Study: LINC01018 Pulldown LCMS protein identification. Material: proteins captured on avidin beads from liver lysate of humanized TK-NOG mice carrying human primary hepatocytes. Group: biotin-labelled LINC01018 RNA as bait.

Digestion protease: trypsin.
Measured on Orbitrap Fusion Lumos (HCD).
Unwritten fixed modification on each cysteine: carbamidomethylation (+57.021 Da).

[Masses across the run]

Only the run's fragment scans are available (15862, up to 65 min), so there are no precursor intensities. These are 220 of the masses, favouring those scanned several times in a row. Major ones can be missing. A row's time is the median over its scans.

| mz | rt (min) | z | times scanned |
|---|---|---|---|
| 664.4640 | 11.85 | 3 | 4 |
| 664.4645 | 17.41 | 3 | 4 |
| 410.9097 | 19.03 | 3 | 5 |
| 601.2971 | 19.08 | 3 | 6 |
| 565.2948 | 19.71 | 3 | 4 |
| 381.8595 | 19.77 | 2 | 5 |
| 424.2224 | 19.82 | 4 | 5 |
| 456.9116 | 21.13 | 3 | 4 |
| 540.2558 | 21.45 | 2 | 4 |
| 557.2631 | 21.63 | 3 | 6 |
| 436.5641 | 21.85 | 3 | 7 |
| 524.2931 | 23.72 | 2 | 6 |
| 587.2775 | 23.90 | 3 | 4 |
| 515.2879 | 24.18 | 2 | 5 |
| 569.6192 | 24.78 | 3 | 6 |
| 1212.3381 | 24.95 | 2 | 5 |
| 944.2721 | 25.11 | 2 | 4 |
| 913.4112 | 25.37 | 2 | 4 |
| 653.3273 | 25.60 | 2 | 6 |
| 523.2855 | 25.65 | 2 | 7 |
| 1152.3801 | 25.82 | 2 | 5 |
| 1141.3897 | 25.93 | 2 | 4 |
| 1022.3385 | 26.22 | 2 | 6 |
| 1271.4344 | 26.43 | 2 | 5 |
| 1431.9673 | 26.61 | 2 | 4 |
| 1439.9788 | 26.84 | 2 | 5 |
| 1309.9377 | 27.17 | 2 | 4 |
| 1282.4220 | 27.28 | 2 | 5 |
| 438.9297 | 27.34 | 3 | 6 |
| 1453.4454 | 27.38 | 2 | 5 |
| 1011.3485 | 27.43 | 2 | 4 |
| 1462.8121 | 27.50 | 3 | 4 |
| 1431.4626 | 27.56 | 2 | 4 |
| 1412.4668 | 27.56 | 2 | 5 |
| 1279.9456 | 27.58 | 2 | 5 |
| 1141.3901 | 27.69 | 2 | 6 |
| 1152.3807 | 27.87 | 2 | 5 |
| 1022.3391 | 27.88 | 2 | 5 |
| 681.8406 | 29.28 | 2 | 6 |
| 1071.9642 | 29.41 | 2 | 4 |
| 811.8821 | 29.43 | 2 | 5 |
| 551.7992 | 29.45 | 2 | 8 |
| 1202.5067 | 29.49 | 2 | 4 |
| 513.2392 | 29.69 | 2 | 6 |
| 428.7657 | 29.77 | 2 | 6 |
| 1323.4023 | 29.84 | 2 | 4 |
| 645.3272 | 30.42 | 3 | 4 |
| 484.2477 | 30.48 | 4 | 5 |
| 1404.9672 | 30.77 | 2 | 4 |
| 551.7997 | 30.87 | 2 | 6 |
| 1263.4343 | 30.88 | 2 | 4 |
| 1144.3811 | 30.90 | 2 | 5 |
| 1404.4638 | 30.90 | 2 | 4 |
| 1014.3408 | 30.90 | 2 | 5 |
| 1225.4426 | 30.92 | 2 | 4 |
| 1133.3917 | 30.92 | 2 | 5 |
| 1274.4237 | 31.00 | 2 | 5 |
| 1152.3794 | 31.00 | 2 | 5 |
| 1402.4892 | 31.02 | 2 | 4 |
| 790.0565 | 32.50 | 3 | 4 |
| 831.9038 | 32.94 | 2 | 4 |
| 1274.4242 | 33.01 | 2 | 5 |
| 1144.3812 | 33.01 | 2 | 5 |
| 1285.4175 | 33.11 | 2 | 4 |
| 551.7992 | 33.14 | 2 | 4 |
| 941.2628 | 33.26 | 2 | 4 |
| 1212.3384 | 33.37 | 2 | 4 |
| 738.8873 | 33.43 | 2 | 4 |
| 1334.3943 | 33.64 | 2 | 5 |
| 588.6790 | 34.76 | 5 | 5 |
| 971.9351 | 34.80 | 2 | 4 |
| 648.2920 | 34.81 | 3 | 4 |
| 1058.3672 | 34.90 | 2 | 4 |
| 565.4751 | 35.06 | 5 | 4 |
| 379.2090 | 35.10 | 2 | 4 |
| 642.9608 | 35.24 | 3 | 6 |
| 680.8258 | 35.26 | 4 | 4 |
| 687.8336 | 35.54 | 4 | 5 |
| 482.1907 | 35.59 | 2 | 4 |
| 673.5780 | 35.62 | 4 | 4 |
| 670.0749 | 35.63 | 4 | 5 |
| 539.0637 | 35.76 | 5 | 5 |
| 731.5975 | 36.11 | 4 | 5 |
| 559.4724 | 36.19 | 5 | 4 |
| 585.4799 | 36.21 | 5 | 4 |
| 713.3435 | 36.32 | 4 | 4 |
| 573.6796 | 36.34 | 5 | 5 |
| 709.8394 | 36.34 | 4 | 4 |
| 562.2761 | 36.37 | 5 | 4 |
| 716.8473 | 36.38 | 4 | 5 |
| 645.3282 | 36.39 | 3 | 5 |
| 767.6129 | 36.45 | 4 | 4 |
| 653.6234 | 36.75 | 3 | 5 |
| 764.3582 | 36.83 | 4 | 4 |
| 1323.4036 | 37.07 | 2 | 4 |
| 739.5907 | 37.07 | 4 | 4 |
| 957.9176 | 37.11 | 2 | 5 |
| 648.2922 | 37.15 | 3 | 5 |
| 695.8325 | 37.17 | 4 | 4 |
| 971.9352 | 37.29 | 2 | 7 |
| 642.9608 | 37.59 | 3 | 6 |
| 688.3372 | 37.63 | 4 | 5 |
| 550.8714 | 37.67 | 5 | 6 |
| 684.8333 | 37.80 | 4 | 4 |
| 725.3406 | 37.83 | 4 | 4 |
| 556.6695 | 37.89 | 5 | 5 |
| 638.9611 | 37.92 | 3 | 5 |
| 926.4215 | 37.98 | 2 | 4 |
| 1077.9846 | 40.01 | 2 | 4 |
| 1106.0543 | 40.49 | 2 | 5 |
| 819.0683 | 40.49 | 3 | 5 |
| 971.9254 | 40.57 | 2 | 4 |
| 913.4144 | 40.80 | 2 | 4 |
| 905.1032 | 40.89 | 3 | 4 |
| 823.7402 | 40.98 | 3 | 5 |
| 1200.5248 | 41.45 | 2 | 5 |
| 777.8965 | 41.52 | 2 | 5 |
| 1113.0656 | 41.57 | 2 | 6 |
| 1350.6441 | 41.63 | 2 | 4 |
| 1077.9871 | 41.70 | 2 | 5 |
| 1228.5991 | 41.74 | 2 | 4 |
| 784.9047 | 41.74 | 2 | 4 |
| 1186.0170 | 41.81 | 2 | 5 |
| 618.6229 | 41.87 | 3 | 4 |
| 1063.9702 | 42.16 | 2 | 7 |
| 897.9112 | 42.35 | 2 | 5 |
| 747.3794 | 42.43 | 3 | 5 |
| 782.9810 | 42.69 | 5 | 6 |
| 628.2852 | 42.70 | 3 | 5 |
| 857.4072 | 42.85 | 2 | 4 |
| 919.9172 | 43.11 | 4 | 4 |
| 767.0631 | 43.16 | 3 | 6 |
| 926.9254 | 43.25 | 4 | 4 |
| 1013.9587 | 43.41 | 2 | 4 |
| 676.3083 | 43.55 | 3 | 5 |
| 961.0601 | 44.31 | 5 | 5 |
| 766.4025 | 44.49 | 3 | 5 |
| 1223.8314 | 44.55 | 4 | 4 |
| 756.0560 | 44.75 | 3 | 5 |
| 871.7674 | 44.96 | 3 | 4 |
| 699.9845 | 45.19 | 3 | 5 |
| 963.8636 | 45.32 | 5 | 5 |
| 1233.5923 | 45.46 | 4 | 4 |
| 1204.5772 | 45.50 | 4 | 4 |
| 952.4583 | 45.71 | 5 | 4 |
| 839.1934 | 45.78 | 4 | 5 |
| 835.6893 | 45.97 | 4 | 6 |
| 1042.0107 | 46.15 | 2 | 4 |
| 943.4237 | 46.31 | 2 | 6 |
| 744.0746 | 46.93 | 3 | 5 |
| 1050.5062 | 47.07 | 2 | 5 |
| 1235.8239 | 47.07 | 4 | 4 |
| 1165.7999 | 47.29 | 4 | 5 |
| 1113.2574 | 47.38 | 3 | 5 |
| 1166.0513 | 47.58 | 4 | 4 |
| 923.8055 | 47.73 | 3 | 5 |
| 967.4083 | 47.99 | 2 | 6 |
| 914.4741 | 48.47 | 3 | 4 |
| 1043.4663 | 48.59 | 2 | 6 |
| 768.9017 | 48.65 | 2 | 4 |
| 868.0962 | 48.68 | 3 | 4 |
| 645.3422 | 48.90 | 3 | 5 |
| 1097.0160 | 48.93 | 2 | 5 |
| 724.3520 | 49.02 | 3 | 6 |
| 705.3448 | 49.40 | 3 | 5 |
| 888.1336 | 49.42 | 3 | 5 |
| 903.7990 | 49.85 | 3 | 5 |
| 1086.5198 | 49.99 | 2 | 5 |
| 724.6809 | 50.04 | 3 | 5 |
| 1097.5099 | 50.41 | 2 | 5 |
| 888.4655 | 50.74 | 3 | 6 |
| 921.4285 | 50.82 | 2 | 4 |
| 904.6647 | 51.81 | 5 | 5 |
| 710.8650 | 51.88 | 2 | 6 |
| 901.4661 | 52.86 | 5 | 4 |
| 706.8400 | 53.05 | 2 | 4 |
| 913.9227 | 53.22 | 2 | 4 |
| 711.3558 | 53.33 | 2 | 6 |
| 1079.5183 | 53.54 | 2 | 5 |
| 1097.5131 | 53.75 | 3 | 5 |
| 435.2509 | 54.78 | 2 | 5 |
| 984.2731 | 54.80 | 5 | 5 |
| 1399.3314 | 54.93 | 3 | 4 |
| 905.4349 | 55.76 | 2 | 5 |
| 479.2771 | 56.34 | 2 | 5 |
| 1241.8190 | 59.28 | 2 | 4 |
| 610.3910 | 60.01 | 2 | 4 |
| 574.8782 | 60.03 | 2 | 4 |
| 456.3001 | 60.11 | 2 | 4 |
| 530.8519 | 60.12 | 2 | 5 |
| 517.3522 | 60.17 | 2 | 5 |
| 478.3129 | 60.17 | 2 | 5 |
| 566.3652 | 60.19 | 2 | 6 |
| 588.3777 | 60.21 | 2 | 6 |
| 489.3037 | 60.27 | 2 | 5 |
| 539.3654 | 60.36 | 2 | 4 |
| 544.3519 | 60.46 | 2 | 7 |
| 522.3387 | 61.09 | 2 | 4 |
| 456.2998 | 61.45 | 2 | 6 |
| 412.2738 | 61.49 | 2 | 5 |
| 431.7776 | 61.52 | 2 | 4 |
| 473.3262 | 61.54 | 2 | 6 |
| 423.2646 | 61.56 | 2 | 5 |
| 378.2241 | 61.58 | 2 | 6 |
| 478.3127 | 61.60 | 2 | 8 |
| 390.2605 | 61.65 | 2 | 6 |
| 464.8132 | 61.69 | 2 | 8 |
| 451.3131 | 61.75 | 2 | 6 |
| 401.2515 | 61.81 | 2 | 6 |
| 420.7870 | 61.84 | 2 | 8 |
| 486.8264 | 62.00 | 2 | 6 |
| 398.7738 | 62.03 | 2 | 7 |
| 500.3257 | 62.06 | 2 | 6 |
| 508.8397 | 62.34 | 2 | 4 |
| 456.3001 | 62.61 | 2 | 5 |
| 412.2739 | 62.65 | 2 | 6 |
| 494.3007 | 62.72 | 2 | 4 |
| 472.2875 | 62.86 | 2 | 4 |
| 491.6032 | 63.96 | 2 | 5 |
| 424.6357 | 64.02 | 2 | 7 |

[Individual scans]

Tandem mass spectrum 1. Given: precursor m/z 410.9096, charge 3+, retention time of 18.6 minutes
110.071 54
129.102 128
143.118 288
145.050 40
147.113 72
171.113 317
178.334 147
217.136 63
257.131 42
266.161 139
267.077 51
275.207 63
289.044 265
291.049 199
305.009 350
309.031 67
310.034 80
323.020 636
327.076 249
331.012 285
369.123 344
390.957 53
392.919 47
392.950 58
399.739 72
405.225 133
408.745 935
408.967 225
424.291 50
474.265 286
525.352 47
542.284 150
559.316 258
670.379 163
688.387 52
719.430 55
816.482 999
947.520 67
Possible sequences:
1) IGIMPGHIHKK [99%]
Interpreted peaks: 110.071 = immonium H, 129.102 = y1-H2O, 143.118 = a2, 147.113 = y1, 171.113 = b2, 266.161 = HK internal, 275.207 = y2, 405.225 = PGHI internal, 408.745 = y7^2, 474.265 = y8^2, 525.352 = y4, 542.284 = PGHIH internal, 559.316 = y10^2, 670.379 = PGHIHK internal, 719.430 = y6, 816.482 = y7, 947.520 = y8

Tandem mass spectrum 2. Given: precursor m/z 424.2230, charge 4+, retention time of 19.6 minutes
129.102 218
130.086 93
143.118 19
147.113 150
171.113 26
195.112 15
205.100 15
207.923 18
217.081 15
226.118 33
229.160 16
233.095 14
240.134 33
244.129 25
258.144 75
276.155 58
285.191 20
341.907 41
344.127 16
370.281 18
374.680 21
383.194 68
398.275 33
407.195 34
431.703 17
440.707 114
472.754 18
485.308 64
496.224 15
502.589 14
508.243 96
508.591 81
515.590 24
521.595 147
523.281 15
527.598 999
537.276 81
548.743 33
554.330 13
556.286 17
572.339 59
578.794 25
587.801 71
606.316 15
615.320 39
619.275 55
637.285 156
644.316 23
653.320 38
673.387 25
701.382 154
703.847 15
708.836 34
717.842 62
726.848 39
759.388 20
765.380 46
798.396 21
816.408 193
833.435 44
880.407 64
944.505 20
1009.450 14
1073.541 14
Possible sequences:
1) LGGK(+42.05)LSSEDKETMEK [85%]
Interpreted peaks: 129.102 = y1-H2O, 130.086 = y1-NH3, 143.118 = a2, 147.113 = y1, 171.113 = b2, 205.100 = TM-CO internal, 217.081 = SE internal, 233.095 = TM internal, 244.129 = DK internal, 258.144 = y2-H2O, 276.155 = y2, 285.191 = GGK(+42.05) internal, 370.281 = a4, 374.680 = y6-NH3^2, 383.194 = y6^2, 398.275 = b4, 407.195 = y3, 431.703 = y7-H2O^2, 440.707 = y7^2, 496.224 = y8-H2O^2, 508.243 = y4, 508.591 = y13^3, 527.598 = y14^3, 548.743 = y9^2, 619.275 = y5-H2O, 637.285 = y5, 765.380 = y6, 880.407 = y7, 1009.450 = y8

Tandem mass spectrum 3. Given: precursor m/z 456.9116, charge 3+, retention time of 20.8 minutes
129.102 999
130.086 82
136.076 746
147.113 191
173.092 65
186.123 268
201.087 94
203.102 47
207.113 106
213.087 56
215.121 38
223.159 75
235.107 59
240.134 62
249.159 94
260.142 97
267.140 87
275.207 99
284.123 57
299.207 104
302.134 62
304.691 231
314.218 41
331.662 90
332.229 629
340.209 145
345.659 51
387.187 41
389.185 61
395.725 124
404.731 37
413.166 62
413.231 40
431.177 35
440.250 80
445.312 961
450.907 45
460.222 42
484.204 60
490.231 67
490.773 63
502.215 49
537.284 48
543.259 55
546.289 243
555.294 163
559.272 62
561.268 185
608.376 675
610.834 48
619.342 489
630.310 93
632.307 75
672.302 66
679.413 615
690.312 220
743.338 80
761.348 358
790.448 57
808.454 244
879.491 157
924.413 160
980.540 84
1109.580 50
Possible sequences:
1) MKETAEAYLGKK [99%]
Interpreted peaks: 129.102 = y1-H2O, 130.086 = y1-NH3, 136.076 = immonium Y, 147.113 = y1, 173.092 = TA internal, 186.123 = GK internal, 201.087 = AE internal, 207.113 = AY-CO internal, 223.159 = y4^2, 235.107 = AY internal, 260.142 = b2, 275.207 = y2, 284.123 = ETA-H2O internal, 299.207 = LGK internal, 302.134 = ETA internal, 304.691 = y5^2, 314.218 = y3-H2O, 332.229 = y3, 340.209 = y6^2, 345.659 = b6^2, 389.185 = b3, 395.725 = y7-H2O^2, 404.731 = y7^2, 413.231 = y11^3, 431.177 = ETAE internal, 440.250 = y8^2, 445.312 = y4, 450.907 = p-H2O^3, 490.231 = b4, 490.773 = y9^2, 543.259 = b5-H2O, 546.289 = y10-H2O^2, 555.294 = y10^2, 561.268 = b5, 608.376 = y5, 610.834 = y11-NH3^2, 619.342 = y11^2, 672.302 = b6-H2O, 679.413 = y6, 690.312 = b6, 743.338 = b7-H2O, 761.348 = b7, 790.448 = y7-H2O, 808.454 = y7, 879.491 = y8, 924.413 = b8, 980.540 = y9, 1109.580 = y10

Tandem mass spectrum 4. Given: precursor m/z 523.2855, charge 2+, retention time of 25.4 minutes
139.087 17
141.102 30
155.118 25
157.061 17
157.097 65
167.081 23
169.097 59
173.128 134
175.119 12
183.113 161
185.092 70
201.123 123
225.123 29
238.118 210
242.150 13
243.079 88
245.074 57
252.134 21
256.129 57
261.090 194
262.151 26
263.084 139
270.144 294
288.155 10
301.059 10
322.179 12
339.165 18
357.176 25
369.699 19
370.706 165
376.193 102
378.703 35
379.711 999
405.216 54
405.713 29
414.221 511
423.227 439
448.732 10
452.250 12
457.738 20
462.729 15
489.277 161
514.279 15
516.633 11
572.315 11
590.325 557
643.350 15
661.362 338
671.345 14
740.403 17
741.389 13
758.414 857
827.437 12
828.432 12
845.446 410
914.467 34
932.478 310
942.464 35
Possible sequences:
1) LSSPATLNSR [99%]
Interpreted peaks: 141.102 = PA-CO internal, 157.097 = SP-CO internal, 167.081 = SP-H2O internal, 169.097 = PA internal, 173.128 = a2, 175.119 = y1, 183.113 = b2-H2O, 185.092 = SP internal, 201.123 = b2, 238.118 = SPA-H2O internal, 256.129 = SPA internal, 262.151 = y2, 270.144 = b3-H2O, 288.155 = b3, 322.179 = y6-H2O^2, 357.176 = SPAT internal, 370.706 = y7-H2O^2, 376.193 = y3, 379.711 = y7^2, 414.221 = y8-H2O^2, 423.227 = y8^2, 457.738 = y9-H2O^2, 489.277 = y4, 514.279 = p-H2O^2, 572.315 = y5-H2O, 590.325 = y5, 643.350 = y6-H2O, 661.362 = y6, 740.403 = y7-H2O, 741.389 = y7-NH3, 758.414 = y7, 827.437 = y8-H2O, 845.446 = y8, 914.467 = y9-H2O, 932.478 = y9

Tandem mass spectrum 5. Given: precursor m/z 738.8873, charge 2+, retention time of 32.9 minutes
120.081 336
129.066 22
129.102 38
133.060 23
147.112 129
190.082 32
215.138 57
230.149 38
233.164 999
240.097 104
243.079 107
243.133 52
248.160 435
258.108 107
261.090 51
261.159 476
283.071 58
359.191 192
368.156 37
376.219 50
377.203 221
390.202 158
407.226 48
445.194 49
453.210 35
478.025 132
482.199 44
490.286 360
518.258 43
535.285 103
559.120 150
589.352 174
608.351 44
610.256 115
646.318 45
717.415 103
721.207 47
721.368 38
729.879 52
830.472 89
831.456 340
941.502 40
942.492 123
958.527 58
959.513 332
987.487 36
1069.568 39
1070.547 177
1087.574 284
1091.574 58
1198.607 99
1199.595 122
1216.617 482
Possible sequences:
1) FLEQQNQVLETK [99%]
Interpreted peaks: 120.081 = immonium F, 129.102 = y1-H2O, 147.112 = y1, 215.138 = LE-CO internal, 230.149 = y2-H2O, 233.164 = a2, 240.097 = EQ-H2O internal, 243.133 = LE internal, 248.160 = y2, 258.108 = EQ internal, 261.159 = b2, 359.191 = y3-H2O, 377.203 = y3, 390.202 = b3, 407.226 = y7-H2O^2, 490.286 = y4, 518.258 = b4, 535.285 = y9-H2O^2, 589.352 = y5, 646.318 = b5, 717.415 = y6, 729.879 = p-H2O^2, 831.456 = y7, 941.502 = y8-H2O, 942.492 = y8-NH3, 959.513 = y8, 987.487 = b8, 1069.568 = y9-H2O, 1070.547 = y9-NH3, 1087.574 = y9, 1198.607 = y10-H2O, 1199.595 = y10-NH3, 1216.617 = y10

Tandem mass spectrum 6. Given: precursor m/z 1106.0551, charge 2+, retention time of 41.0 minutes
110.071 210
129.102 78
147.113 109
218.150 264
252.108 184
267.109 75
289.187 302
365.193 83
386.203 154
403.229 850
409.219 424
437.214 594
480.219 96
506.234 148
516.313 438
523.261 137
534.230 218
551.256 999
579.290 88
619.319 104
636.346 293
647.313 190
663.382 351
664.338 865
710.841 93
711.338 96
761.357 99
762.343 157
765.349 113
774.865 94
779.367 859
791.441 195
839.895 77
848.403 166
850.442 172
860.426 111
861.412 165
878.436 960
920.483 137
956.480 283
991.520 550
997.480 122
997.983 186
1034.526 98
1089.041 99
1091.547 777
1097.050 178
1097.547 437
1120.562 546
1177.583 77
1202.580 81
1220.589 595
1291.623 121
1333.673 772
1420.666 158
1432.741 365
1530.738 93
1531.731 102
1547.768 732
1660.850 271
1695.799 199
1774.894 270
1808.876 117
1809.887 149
Possible sequences:
1) LGEHNIDVLEGNEQFINAAK [99%]
Interpreted peaks: 110.071 = immonium H, 129.102 = y1-H2O, 147.113 = y1, 218.150 = y2, 252.108 = HN internal, 267.109 = EH internal, 289.187 = y3, 365.193 = HNI internal, 386.203 = y4-NH3, 403.229 = y4, 409.219 = a4, 437.214 = b4, 480.219 = HNID internal, 516.313 = y5, 523.261 = a5, 534.230 = b5-NH3, 551.256 = b5, 636.346 = a6, 647.313 = b6-NH3, 663.382 = y6, 664.338 = b6, 710.841 = b13^2, 711.338 = b13^2 13C, 761.357 = b7-H2O, 762.343 = b7-NH3, 774.865 = b14^2, 779.367 = b7, 791.441 = y7, 839.895 = b15-NH3^2, 848.403 = b15^2, 850.442 = a8, 860.426 = b8-H2O, 861.412 = b8-NH3, 878.436 = b8, 920.483 = y8, 956.480 = y17^2, 991.520 = b9, 997.480 = b18^2, 997.983 = b18^2 13C, 1034.526 = y9, 1091.547 = y10, 1097.050 = p-H2O^2, 1097.547 = p-NH3^2, 1120.562 = b10, 1177.583 = b11, 1202.580 = y11-H2O, 1220.589 = y11, 1291.623 = b12, 1333.673 = y12, 1420.666 = b13, 1432.741 = y13, 1547.768 = y14, 1660.850 = y15, 1695.799 = b15, 1774.894 = y16, 1808.876 = b16, 1809.887 = b16 13C

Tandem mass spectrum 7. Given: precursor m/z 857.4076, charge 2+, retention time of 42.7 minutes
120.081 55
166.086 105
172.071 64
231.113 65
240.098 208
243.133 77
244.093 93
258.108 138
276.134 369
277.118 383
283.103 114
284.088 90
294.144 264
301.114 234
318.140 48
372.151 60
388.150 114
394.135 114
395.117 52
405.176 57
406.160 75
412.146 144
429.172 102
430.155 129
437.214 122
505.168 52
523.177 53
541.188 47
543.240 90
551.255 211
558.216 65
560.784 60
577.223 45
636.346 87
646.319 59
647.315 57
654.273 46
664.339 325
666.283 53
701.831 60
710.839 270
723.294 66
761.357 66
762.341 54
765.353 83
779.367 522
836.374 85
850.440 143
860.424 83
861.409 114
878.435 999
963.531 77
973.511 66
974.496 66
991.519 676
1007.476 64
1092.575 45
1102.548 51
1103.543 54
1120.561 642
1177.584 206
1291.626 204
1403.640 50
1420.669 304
Compared with scan 6, this peptide measures about 497.29 Da lighter. Shared peaks include that scan's b7, b8, b9, b10, b11, b12, b13 and b13^2. Shifted by that mass: scan 6's y6 to 166.086 (y1 here), y7 to 294.144 (y2 here), y11 to 723.294 (y6 here), y12 to 836.374 (y7 here).
Possible sequences:
1) LGEHNIDVLEGNEQF [99%]
Interpreted peaks: 120.081 = immonium F, 166.086 = y1, 172.071 = GN internal, 240.098 = EQ-H2O internal, 243.133 = LE internal, 244.093 = NE internal, 258.108 = EQ internal, 276.134 = y2-H2O, 277.118 = y2-NH3, 283.103 = EGN-H2O internal, 294.144 = y2, 301.114 = EGN internal, 372.151 = NEQ internal, 405.176 = y3-H2O, 406.160 = y3-NH3, 429.172 = GNEQ internal, 430.155 = EGNE internal, 437.214 = b4, 551.255 = b5, 560.784 = b10^2, 577.223 = y5-NH3, 636.346 = a6, 646.319 = b12^2, 647.315 = b6-NH3, 664.339 = b6, 701.831 = b13-H2O^2, 710.839 = b13^2, 723.294 = y6, 761.357 = b7-H2O, 762.341 = b7-NH3, 779.367 = b7, 836.374 = y7, 850.440 = a8, 860.424 = b8-H2O, 861.409 = b8-NH3, 878.435 = b8, 963.531 = a9, 973.511 = b9-H2O, 974.496 = b9-NH3, 991.519 = b9, 1102.548 = b10-H2O, 1103.543 = b10-NH3, 1120.561 = b10, 1177.584 = b11, 1291.626 = b12, 1403.640 = b13-NH3, 1420.669 = b13

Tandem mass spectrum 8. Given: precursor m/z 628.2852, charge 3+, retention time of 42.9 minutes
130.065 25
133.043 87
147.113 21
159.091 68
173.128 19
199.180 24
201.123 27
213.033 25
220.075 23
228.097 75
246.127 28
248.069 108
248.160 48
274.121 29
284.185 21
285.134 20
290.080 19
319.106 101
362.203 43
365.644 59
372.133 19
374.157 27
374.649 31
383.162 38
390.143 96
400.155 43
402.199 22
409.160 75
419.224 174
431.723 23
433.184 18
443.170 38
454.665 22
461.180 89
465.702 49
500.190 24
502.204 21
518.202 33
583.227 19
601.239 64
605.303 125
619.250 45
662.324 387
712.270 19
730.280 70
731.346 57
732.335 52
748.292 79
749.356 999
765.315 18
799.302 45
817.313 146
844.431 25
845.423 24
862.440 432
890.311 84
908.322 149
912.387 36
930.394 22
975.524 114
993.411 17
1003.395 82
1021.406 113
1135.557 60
Possible sequences:
1) SCAAAGTECLISGWGNTK [99%]
Interpreted peaks: 133.043 = immonium C(cam), 147.113 = y1, 159.091 = immonium W, 173.128 = IS-CO internal, 201.123 = IS internal, 220.075 = a2, 246.127 = CL-CO internal, 248.069 = b2, 248.160 = y2, 274.121 = CL internal, 290.080 = EC internal, 319.106 = b3, 362.203 = y3, 372.133 = b4-H2O, 390.143 = b4, 402.199 = y4-NH3, 419.224 = y4, 431.723 = y8^2, 433.184 = a5, 443.170 = b5-H2O, 461.180 = b5, 500.190 = b6-H2O, 518.202 = b6, 601.239 = b7-H2O, 605.303 = y5, 619.250 = b7, 662.324 = y6, 730.280 = b8-H2O, 731.346 = y7-H2O, 732.335 = y7-NH3, 748.292 = b8, 749.356 = y7, 844.431 = y8-H2O, 862.440 = y8, 890.311 = b9-H2O, 908.322 = b9, 975.524 = y9, 993.411 = a10, 1003.395 = b10-H2O, 1021.406 = b10, 1135.557 = y10

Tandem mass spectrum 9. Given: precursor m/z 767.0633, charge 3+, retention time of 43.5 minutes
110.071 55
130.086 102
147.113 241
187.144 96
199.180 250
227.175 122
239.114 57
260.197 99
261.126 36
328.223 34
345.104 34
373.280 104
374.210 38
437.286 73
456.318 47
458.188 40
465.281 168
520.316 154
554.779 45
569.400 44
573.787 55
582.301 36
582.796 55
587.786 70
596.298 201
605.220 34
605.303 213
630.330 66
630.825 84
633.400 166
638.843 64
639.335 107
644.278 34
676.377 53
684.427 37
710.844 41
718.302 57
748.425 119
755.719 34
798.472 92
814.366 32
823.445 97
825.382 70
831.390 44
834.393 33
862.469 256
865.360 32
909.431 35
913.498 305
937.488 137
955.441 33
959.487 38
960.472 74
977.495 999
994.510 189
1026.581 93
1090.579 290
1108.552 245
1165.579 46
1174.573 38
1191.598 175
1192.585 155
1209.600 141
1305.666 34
Possible sequences:
1) IITHPNFNGNTLDNDIM(+15.99)LIK [99%]
Interpreted peaks: 110.071 = immonium H, 130.086 = y1-NH3, 147.113 = y1, 187.144 = y3^2, 199.180 = a2, 227.175 = b2, 239.114 = TH internal, 260.197 = y2, 261.126 = IM(+15.99) internal, 328.223 = b3, 345.104 = DND internal, 373.280 = y3, 374.210 = IM(+15.99)L internal, 437.286 = a4, 456.318 = y4-CH4SO, 458.188 = LDND internal, 465.281 = b4, 520.316 = y4, 554.779 = b10^2, 569.400 = y5-CH4SO, 596.298 = b11-H2O^2, 605.303 = b11^2, 633.400 = y5, 644.278 = PNFNGN internal, 676.377 = b6, 684.427 = y6-CH4SO, 710.844 = b13-NH3^2, 748.425 = y6, 798.472 = y7-CH4SO, 823.445 = b7, 825.382 = b15-NH3^2, 862.469 = y7, 909.431 = y16-NH3^2, 913.498 = y8-CH4SO, 937.488 = b8, 955.441 = b17-NH3^2, 959.487 = y8-H2O, 960.472 = y8-NH3, 977.495 = y8, 994.510 = b9, 1026.581 = y9-CH4SO, 1090.579 = y9, 1108.552 = b10, 1191.598 = b11-H2O, 1209.600 = b11, 1305.666 = y11

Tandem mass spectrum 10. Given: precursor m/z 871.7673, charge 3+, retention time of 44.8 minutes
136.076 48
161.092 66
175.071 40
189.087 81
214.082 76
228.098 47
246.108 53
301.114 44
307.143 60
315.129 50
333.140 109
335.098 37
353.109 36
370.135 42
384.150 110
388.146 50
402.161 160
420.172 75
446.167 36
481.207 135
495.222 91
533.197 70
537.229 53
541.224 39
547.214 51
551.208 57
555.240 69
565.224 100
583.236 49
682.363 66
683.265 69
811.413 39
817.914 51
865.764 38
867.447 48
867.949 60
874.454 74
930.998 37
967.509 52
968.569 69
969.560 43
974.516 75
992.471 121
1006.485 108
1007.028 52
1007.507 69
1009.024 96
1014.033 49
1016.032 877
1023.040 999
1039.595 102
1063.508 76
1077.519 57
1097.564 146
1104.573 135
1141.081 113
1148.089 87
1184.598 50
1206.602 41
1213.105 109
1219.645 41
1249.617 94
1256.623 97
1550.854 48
Possible sequences:
1) SSGTSYPDVLKCLKAPILSDSSCK [90%]
Interpreted peaks: 136.076 = immonium Y, 175.071 = b2, 214.082 = b3-H2O, 228.098 = SGT-H2O internal, 246.108 = SGT internal, 307.143 = y2, 315.129 = b4-H2O, 333.140 = b4, 402.161 = b5-H2O, 420.172 = b5, 481.207 = y4, 555.240 = a6, 565.224 = b6-H2O, 583.236 = b6, 683.265 = y6, 865.764 = p-H2O^3, 967.509 = y17^2, 1006.485 = y9, 1007.028 = y18-H2O^2, 1016.032 = y18^2, 1077.519 = y10, 1097.564 = y19^2, 1141.081 = y20^2

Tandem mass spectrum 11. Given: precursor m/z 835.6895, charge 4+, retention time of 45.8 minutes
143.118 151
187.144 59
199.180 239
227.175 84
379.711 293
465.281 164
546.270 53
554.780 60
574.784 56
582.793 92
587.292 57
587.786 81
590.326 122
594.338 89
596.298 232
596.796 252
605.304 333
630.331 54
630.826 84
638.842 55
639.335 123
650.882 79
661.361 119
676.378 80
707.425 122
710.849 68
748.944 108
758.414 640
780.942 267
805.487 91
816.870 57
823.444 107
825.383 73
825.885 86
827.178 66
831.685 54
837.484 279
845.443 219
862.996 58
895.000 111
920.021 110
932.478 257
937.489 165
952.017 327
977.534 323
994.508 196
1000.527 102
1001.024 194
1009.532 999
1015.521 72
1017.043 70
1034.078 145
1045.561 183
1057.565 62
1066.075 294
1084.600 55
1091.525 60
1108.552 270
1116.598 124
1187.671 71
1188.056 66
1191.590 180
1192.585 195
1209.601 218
Relative to scan 9, the neutral mass is about 1040.56 Da heavier. Shared peaks include scan 9's b6, b7, b8, b9, b10, b10^2, b11 and b11^2. Shifted by that mass, divided by the ion's charge: scan 9's y1 to 1187.671 (y11 here), y3^2 to 707.425 (y13^2 here).
Possible sequences:
1) IITHPNFNGNTLDNDIM(+15.99)LIK(+14.02)LSSPATLNSR [90%]
Interpreted peaks: 199.180 = a2, 227.175 = b2, 379.711 = y7^2, 465.281 = b4, 546.270 = b10-NH3^2, 554.780 = b10^2, 590.326 = y5, 594.338 = y11^2, 596.298 = b11-H2O^2, 596.796 = b11-NH3^2, 605.304 = b11^2, 650.882 = y12^2, 661.361 = y6, 676.378 = b6, 707.425 = y13^2, 710.849 = b13-NH3^2, 748.944 = y14-CH4SO^2, 758.414 = y7, 780.942 = y14^2, 805.487 = y15-CH4SO^2, 823.444 = b7, 825.383 = b15-NH3^2, 825.885 = b15-NH3^2 13C, 837.484 = y15^2, 845.443 = y8, 862.996 = y16-CH4SO^2, 895.000 = y16^2, 920.021 = y17-CH4SO^2, 932.478 = y9, 937.489 = b8, 952.017 = y17^2, 977.534 = y18-CH4SO^2, 994.508 = b9, 1000.527 = y18-H2O^2, 1001.024 = y18-NH3^2, 1009.532 = y18^2, 1034.078 = y19-CH4SO^2, 1045.561 = y10, 1057.565 = y19-NH3^2, 1066.075 = y19^2, 1084.600 = y20-CH4SO^2, 1091.525 = b10-NH3, 1108.552 = b10, 1116.598 = y20^2, 1187.671 = y11, 1191.590 = b11-H2O, 1192.585 = b11-H2O 13C, 1209.601 = b11

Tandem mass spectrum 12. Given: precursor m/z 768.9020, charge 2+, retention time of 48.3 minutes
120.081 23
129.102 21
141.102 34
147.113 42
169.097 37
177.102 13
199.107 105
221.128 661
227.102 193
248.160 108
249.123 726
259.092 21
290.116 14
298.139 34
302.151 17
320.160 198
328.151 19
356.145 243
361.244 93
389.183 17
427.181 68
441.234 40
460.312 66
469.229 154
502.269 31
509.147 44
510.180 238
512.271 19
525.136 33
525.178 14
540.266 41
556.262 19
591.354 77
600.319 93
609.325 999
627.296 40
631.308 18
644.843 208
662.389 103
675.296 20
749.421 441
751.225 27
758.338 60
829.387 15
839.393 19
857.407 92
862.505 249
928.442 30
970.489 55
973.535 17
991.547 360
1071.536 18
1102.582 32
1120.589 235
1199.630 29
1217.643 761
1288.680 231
Possible sequences:
1) TFAPEEISAMVLTK [99%]
Interpreted peaks: 120.081 = immonium F, 129.102 = y1-H2O, 141.102 = AP-CO internal, 147.113 = y1, 169.097 = AP internal, 199.107 = PE-CO internal, 221.128 = a2, 227.102 = PE internal, 248.160 = y2, 249.123 = b2, 259.092 = EE internal, 290.116 = SAM internal, 298.139 = APE internal, 302.151 = b3-H2O, 320.160 = b3, 356.145 = PEE internal, 361.244 = y3, 389.183 = SAMV internal, 427.181 = APEE internal, 460.312 = y4, 469.229 = PEEI internal, 556.262 = PEEIS internal, 591.354 = y5, 600.319 = y11-H2O^2, 609.325 = y11^2, 627.296 = PEEISA internal, 644.843 = y12^2, 662.389 = y6, 675.296 = b6, 749.421 = y7, 857.407 = b8-H2O, 862.505 = y8, 928.442 = b9-H2O, 973.535 = y9-H2O, 991.547 = y9, 1102.582 = y10-H2O, 1120.589 = y10, 1199.630 = y11-H2O, 1217.643 = y11, 1288.680 = y12

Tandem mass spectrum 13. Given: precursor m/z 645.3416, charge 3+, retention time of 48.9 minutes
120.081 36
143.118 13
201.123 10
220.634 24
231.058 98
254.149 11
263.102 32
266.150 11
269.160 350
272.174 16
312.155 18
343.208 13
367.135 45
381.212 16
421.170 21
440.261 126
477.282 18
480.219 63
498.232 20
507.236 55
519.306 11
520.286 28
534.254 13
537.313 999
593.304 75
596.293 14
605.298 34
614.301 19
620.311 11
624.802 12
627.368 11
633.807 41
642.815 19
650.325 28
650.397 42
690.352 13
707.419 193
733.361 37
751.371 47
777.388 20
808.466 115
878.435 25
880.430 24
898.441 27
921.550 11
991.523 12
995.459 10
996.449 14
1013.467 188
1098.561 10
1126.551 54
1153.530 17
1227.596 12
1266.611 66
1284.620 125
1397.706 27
Possible sequences:
1) DNHLLGTFDLTGIPPAPR [99%]
Interpreted peaks: 120.081 = immonium F, 220.634 = y4^2, 263.102 = FD internal, 266.150 = PPA internal, 269.160 = y5^2, 272.174 = y2, 343.208 = y3, 367.135 = b3, 421.170 = GTFD internal, 440.261 = y4, 480.219 = b4, 498.232 = b9-H2O^2, 507.236 = b9^2, 520.286 = y5-NH3, 537.313 = y5, 593.304 = b5, 605.298 = b11-H2O^2, 614.301 = b11^2, 633.807 = b12-H2O^2, 642.815 = b12^2, 650.325 = b6, 650.397 = y6, 690.352 = b13-H2O^2, 707.419 = y7, 733.361 = b7-H2O, 751.371 = b7, 808.466 = y8, 880.430 = b8-H2O, 898.441 = b8, 921.550 = y9, 995.459 = b9-H2O, 996.449 = b9-NH3, 1013.467 = b9, 1098.561 = a10, 1126.551 = b10, 1227.596 = b11, 1266.611 = b12-H2O, 1284.620 = b12, 1397.706 = b13

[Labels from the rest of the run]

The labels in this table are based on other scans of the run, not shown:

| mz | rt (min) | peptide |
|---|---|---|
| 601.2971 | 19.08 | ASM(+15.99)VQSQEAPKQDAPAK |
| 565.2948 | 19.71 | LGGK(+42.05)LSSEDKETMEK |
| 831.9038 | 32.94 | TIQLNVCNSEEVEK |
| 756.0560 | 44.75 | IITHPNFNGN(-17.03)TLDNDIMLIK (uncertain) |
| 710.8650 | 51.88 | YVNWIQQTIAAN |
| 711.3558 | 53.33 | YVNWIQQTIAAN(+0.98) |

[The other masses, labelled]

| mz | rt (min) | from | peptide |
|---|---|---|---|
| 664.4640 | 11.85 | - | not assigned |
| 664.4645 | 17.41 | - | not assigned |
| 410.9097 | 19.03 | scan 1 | IGIMPGHIHKK |
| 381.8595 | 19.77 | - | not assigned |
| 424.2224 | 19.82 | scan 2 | LGGK(+42.05)LSSEDKETMEK |
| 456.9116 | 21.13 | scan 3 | MKETAEAYLGKK |
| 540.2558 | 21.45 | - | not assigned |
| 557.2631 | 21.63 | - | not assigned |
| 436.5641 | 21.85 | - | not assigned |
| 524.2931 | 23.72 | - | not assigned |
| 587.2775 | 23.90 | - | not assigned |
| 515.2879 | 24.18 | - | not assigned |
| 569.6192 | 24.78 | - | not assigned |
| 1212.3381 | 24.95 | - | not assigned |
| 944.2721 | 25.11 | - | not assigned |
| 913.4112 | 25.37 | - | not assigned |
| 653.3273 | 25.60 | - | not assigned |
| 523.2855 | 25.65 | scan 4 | LSSPATLNSR |
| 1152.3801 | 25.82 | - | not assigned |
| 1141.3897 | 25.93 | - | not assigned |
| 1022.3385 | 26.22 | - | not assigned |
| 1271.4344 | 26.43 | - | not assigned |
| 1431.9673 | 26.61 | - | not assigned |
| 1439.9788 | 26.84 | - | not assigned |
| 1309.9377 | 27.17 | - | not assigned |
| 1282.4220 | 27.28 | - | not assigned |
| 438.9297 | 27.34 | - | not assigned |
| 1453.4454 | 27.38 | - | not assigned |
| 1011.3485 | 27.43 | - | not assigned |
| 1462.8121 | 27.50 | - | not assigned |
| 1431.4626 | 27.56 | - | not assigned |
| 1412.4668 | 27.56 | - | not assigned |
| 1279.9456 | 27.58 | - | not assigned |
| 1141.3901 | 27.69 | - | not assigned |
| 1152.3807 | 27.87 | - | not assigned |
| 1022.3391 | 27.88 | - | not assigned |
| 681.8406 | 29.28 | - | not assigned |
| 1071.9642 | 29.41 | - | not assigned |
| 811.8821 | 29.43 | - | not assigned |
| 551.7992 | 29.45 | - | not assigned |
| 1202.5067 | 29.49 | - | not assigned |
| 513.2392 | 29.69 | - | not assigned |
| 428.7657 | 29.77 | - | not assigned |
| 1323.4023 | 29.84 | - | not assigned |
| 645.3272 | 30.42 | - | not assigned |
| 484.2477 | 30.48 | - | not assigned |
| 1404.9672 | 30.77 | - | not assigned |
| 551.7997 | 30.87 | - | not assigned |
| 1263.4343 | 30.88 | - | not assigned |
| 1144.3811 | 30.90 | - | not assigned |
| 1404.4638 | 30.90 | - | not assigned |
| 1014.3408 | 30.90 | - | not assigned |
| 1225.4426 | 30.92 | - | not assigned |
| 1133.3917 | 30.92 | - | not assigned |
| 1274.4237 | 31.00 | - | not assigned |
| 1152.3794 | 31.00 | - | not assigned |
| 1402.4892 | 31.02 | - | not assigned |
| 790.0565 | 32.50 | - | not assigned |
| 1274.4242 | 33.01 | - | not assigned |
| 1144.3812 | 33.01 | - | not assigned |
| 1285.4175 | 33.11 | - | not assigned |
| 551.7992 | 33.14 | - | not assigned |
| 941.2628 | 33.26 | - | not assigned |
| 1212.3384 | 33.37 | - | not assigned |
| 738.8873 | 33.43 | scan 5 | FLEQQNQVLETK |
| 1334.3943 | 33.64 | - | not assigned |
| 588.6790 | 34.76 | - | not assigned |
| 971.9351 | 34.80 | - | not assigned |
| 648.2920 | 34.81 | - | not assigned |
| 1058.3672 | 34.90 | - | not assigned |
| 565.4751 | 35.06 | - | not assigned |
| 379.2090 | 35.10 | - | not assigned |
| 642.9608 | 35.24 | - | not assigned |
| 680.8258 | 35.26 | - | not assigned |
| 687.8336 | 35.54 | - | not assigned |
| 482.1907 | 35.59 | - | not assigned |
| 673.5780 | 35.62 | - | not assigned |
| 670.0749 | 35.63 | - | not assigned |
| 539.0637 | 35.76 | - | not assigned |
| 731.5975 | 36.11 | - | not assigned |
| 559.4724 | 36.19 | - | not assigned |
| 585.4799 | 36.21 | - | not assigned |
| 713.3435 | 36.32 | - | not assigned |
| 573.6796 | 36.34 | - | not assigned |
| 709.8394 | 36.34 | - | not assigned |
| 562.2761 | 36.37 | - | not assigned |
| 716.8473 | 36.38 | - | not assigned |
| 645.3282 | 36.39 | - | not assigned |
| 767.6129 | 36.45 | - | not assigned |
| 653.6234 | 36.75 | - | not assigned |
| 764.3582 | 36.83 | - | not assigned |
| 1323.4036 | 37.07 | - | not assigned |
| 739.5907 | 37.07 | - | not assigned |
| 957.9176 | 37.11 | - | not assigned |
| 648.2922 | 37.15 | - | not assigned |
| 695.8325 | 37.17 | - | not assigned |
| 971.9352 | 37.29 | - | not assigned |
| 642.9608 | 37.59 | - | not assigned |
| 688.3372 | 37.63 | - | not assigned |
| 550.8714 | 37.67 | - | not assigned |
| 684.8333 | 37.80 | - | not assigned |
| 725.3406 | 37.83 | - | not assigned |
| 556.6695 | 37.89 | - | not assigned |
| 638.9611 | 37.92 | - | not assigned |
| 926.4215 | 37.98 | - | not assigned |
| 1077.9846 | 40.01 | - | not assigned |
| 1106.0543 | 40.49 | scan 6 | LGEHNIDVLEGNEQFINAAK |
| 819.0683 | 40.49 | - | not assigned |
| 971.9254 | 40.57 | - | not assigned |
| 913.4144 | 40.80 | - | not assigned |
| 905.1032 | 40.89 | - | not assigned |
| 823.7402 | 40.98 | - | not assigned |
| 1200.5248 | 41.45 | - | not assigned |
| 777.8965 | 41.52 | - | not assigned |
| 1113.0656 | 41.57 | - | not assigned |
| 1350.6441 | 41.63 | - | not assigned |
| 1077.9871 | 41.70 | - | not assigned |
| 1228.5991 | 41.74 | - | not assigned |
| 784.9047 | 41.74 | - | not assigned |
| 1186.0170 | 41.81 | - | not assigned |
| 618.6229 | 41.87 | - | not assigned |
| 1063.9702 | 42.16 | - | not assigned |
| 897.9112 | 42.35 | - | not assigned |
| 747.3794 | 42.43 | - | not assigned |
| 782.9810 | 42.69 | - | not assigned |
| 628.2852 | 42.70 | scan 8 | SCAAAGTECLISGWGNTK |
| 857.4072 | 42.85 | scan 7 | LGEHNIDVLEGNEQF |
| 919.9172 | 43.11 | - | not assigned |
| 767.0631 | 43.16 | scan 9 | IITHPNFNGNTLDNDIM(+15.99)LIK |
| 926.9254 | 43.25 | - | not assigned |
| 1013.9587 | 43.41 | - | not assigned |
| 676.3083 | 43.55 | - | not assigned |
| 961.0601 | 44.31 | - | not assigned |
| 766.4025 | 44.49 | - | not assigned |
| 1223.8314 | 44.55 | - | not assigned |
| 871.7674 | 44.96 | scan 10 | SSGTSYPDVLKCLKAPILSDSSCK |
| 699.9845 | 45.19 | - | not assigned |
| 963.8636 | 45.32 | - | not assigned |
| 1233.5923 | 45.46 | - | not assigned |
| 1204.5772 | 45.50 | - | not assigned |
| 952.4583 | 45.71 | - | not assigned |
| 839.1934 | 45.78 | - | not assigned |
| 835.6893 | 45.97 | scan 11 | IITHPNFNGNTLDNDIM(+15.99)LIK(+14.02)LSSPATLNSR |
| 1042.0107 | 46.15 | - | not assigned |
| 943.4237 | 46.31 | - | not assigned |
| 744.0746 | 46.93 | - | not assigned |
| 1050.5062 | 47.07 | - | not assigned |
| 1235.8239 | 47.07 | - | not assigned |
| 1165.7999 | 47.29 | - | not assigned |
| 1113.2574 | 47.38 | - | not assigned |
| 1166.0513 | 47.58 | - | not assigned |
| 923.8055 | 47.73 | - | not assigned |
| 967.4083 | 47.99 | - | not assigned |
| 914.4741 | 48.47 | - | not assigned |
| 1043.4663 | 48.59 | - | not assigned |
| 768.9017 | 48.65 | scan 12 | TFAPEEISAMVLTK |
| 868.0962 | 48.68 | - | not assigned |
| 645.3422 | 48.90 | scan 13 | DNHLLGTFDLTGIPPAPR |
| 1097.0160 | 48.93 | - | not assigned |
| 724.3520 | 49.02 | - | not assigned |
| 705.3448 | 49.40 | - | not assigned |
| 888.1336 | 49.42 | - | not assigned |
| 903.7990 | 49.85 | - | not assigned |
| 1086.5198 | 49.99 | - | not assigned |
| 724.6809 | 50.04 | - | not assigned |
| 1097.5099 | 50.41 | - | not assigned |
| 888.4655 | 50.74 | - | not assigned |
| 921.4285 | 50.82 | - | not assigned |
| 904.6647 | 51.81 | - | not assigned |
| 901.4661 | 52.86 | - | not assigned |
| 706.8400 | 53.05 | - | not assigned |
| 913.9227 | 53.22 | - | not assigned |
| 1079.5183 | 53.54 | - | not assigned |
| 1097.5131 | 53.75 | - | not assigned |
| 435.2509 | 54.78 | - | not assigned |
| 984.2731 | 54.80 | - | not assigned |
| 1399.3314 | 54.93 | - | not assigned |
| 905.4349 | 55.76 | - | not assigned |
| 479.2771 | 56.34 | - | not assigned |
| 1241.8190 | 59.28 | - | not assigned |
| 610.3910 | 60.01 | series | probably a PEG-type polymer or detergent, in a series 44.026 Da apart in neutral mass |
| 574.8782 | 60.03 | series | probably a PEG-type polymer or detergent, in a series 44.026 Da apart in neutral mass |
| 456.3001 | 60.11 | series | probably a PEG-type polymer or detergent, in a series 44.026 Da apart in neutral mass |
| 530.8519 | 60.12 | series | probably a PEG-type polymer or detergent, in a series 44.026 Da apart in neutral mass |
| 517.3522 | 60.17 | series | probably a PEG-type polymer or detergent, in a series 44.026 Da apart in neutral mass |
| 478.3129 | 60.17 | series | probably a PEG-type polymer or detergent, in a series 44.026 Da apart in neutral mass |
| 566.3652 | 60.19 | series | probably a PEG-type polymer or detergent, in a series 44.026 Da apart in neutral mass |
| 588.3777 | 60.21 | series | probably a PEG-type polymer or detergent, in a series 44.026 Da apart in neutral mass |
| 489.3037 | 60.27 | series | probably a PEG-type polymer or detergent, in a series 44.026 Da apart in neutral mass |
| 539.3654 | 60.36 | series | probably a PEG-type polymer or detergent, in a series 44.026 Da apart in neutral mass |
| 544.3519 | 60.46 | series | probably a PEG-type polymer or detergent, in a series 44.026 Da apart in neutral mass |
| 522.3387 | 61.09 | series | probably a PEG-type polymer or detergent, in a series 44.026 Da apart in neutral mass |
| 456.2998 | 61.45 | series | probably a PEG-type polymer or detergent, in a series 44.026 Da apart in neutral mass |
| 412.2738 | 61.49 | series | probably a PEG-type polymer or detergent, in a series 44.026 Da apart in neutral mass |
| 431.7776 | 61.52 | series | probably a PEG-type polymer or detergent, in a series 44.026 Da apart in neutral mass |
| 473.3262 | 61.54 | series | probably a PEG-type polymer or detergent, in a series 44.026 Da apart in neutral mass |
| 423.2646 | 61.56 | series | probably a PEG-type polymer or detergent, in a series 44.026 Da apart in neutral mass |
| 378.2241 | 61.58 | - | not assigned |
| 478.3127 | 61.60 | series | probably a PEG-type polymer or detergent, in a series 44.026 Da apart in neutral mass |
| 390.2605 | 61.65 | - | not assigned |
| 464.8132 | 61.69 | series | probably a PEG-type polymer or detergent, in a series 44.026 Da apart in neutral mass |
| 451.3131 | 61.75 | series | probably a PEG-type polymer or detergent, in a series 44.026 Da apart in neutral mass |
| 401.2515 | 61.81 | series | probably a PEG-type polymer or detergent, in a series 44.026 Da apart in neutral mass |
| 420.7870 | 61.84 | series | probably a PEG-type polymer or detergent, in a series 44.026 Da apart in neutral mass |
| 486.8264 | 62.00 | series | probably a PEG-type polymer or detergent, in a series 44.026 Da apart in neutral mass |
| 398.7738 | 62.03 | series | probably a PEG-type polymer or detergent, in a series 44.026 Da apart in neutral mass |
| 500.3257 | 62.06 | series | probably a PEG-type polymer or detergent, in a series 44.026 Da apart in neutral mass |
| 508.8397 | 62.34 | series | probably a PEG-type polymer or detergent, in a series 44.026 Da apart in neutral mass |
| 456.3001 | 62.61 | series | probably a PEG-type polymer or detergent, in a series 44.026 Da apart in neutral mass |
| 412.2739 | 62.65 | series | probably a PEG-type polymer or detergent, in a series 44.026 Da apart in neutral mass |
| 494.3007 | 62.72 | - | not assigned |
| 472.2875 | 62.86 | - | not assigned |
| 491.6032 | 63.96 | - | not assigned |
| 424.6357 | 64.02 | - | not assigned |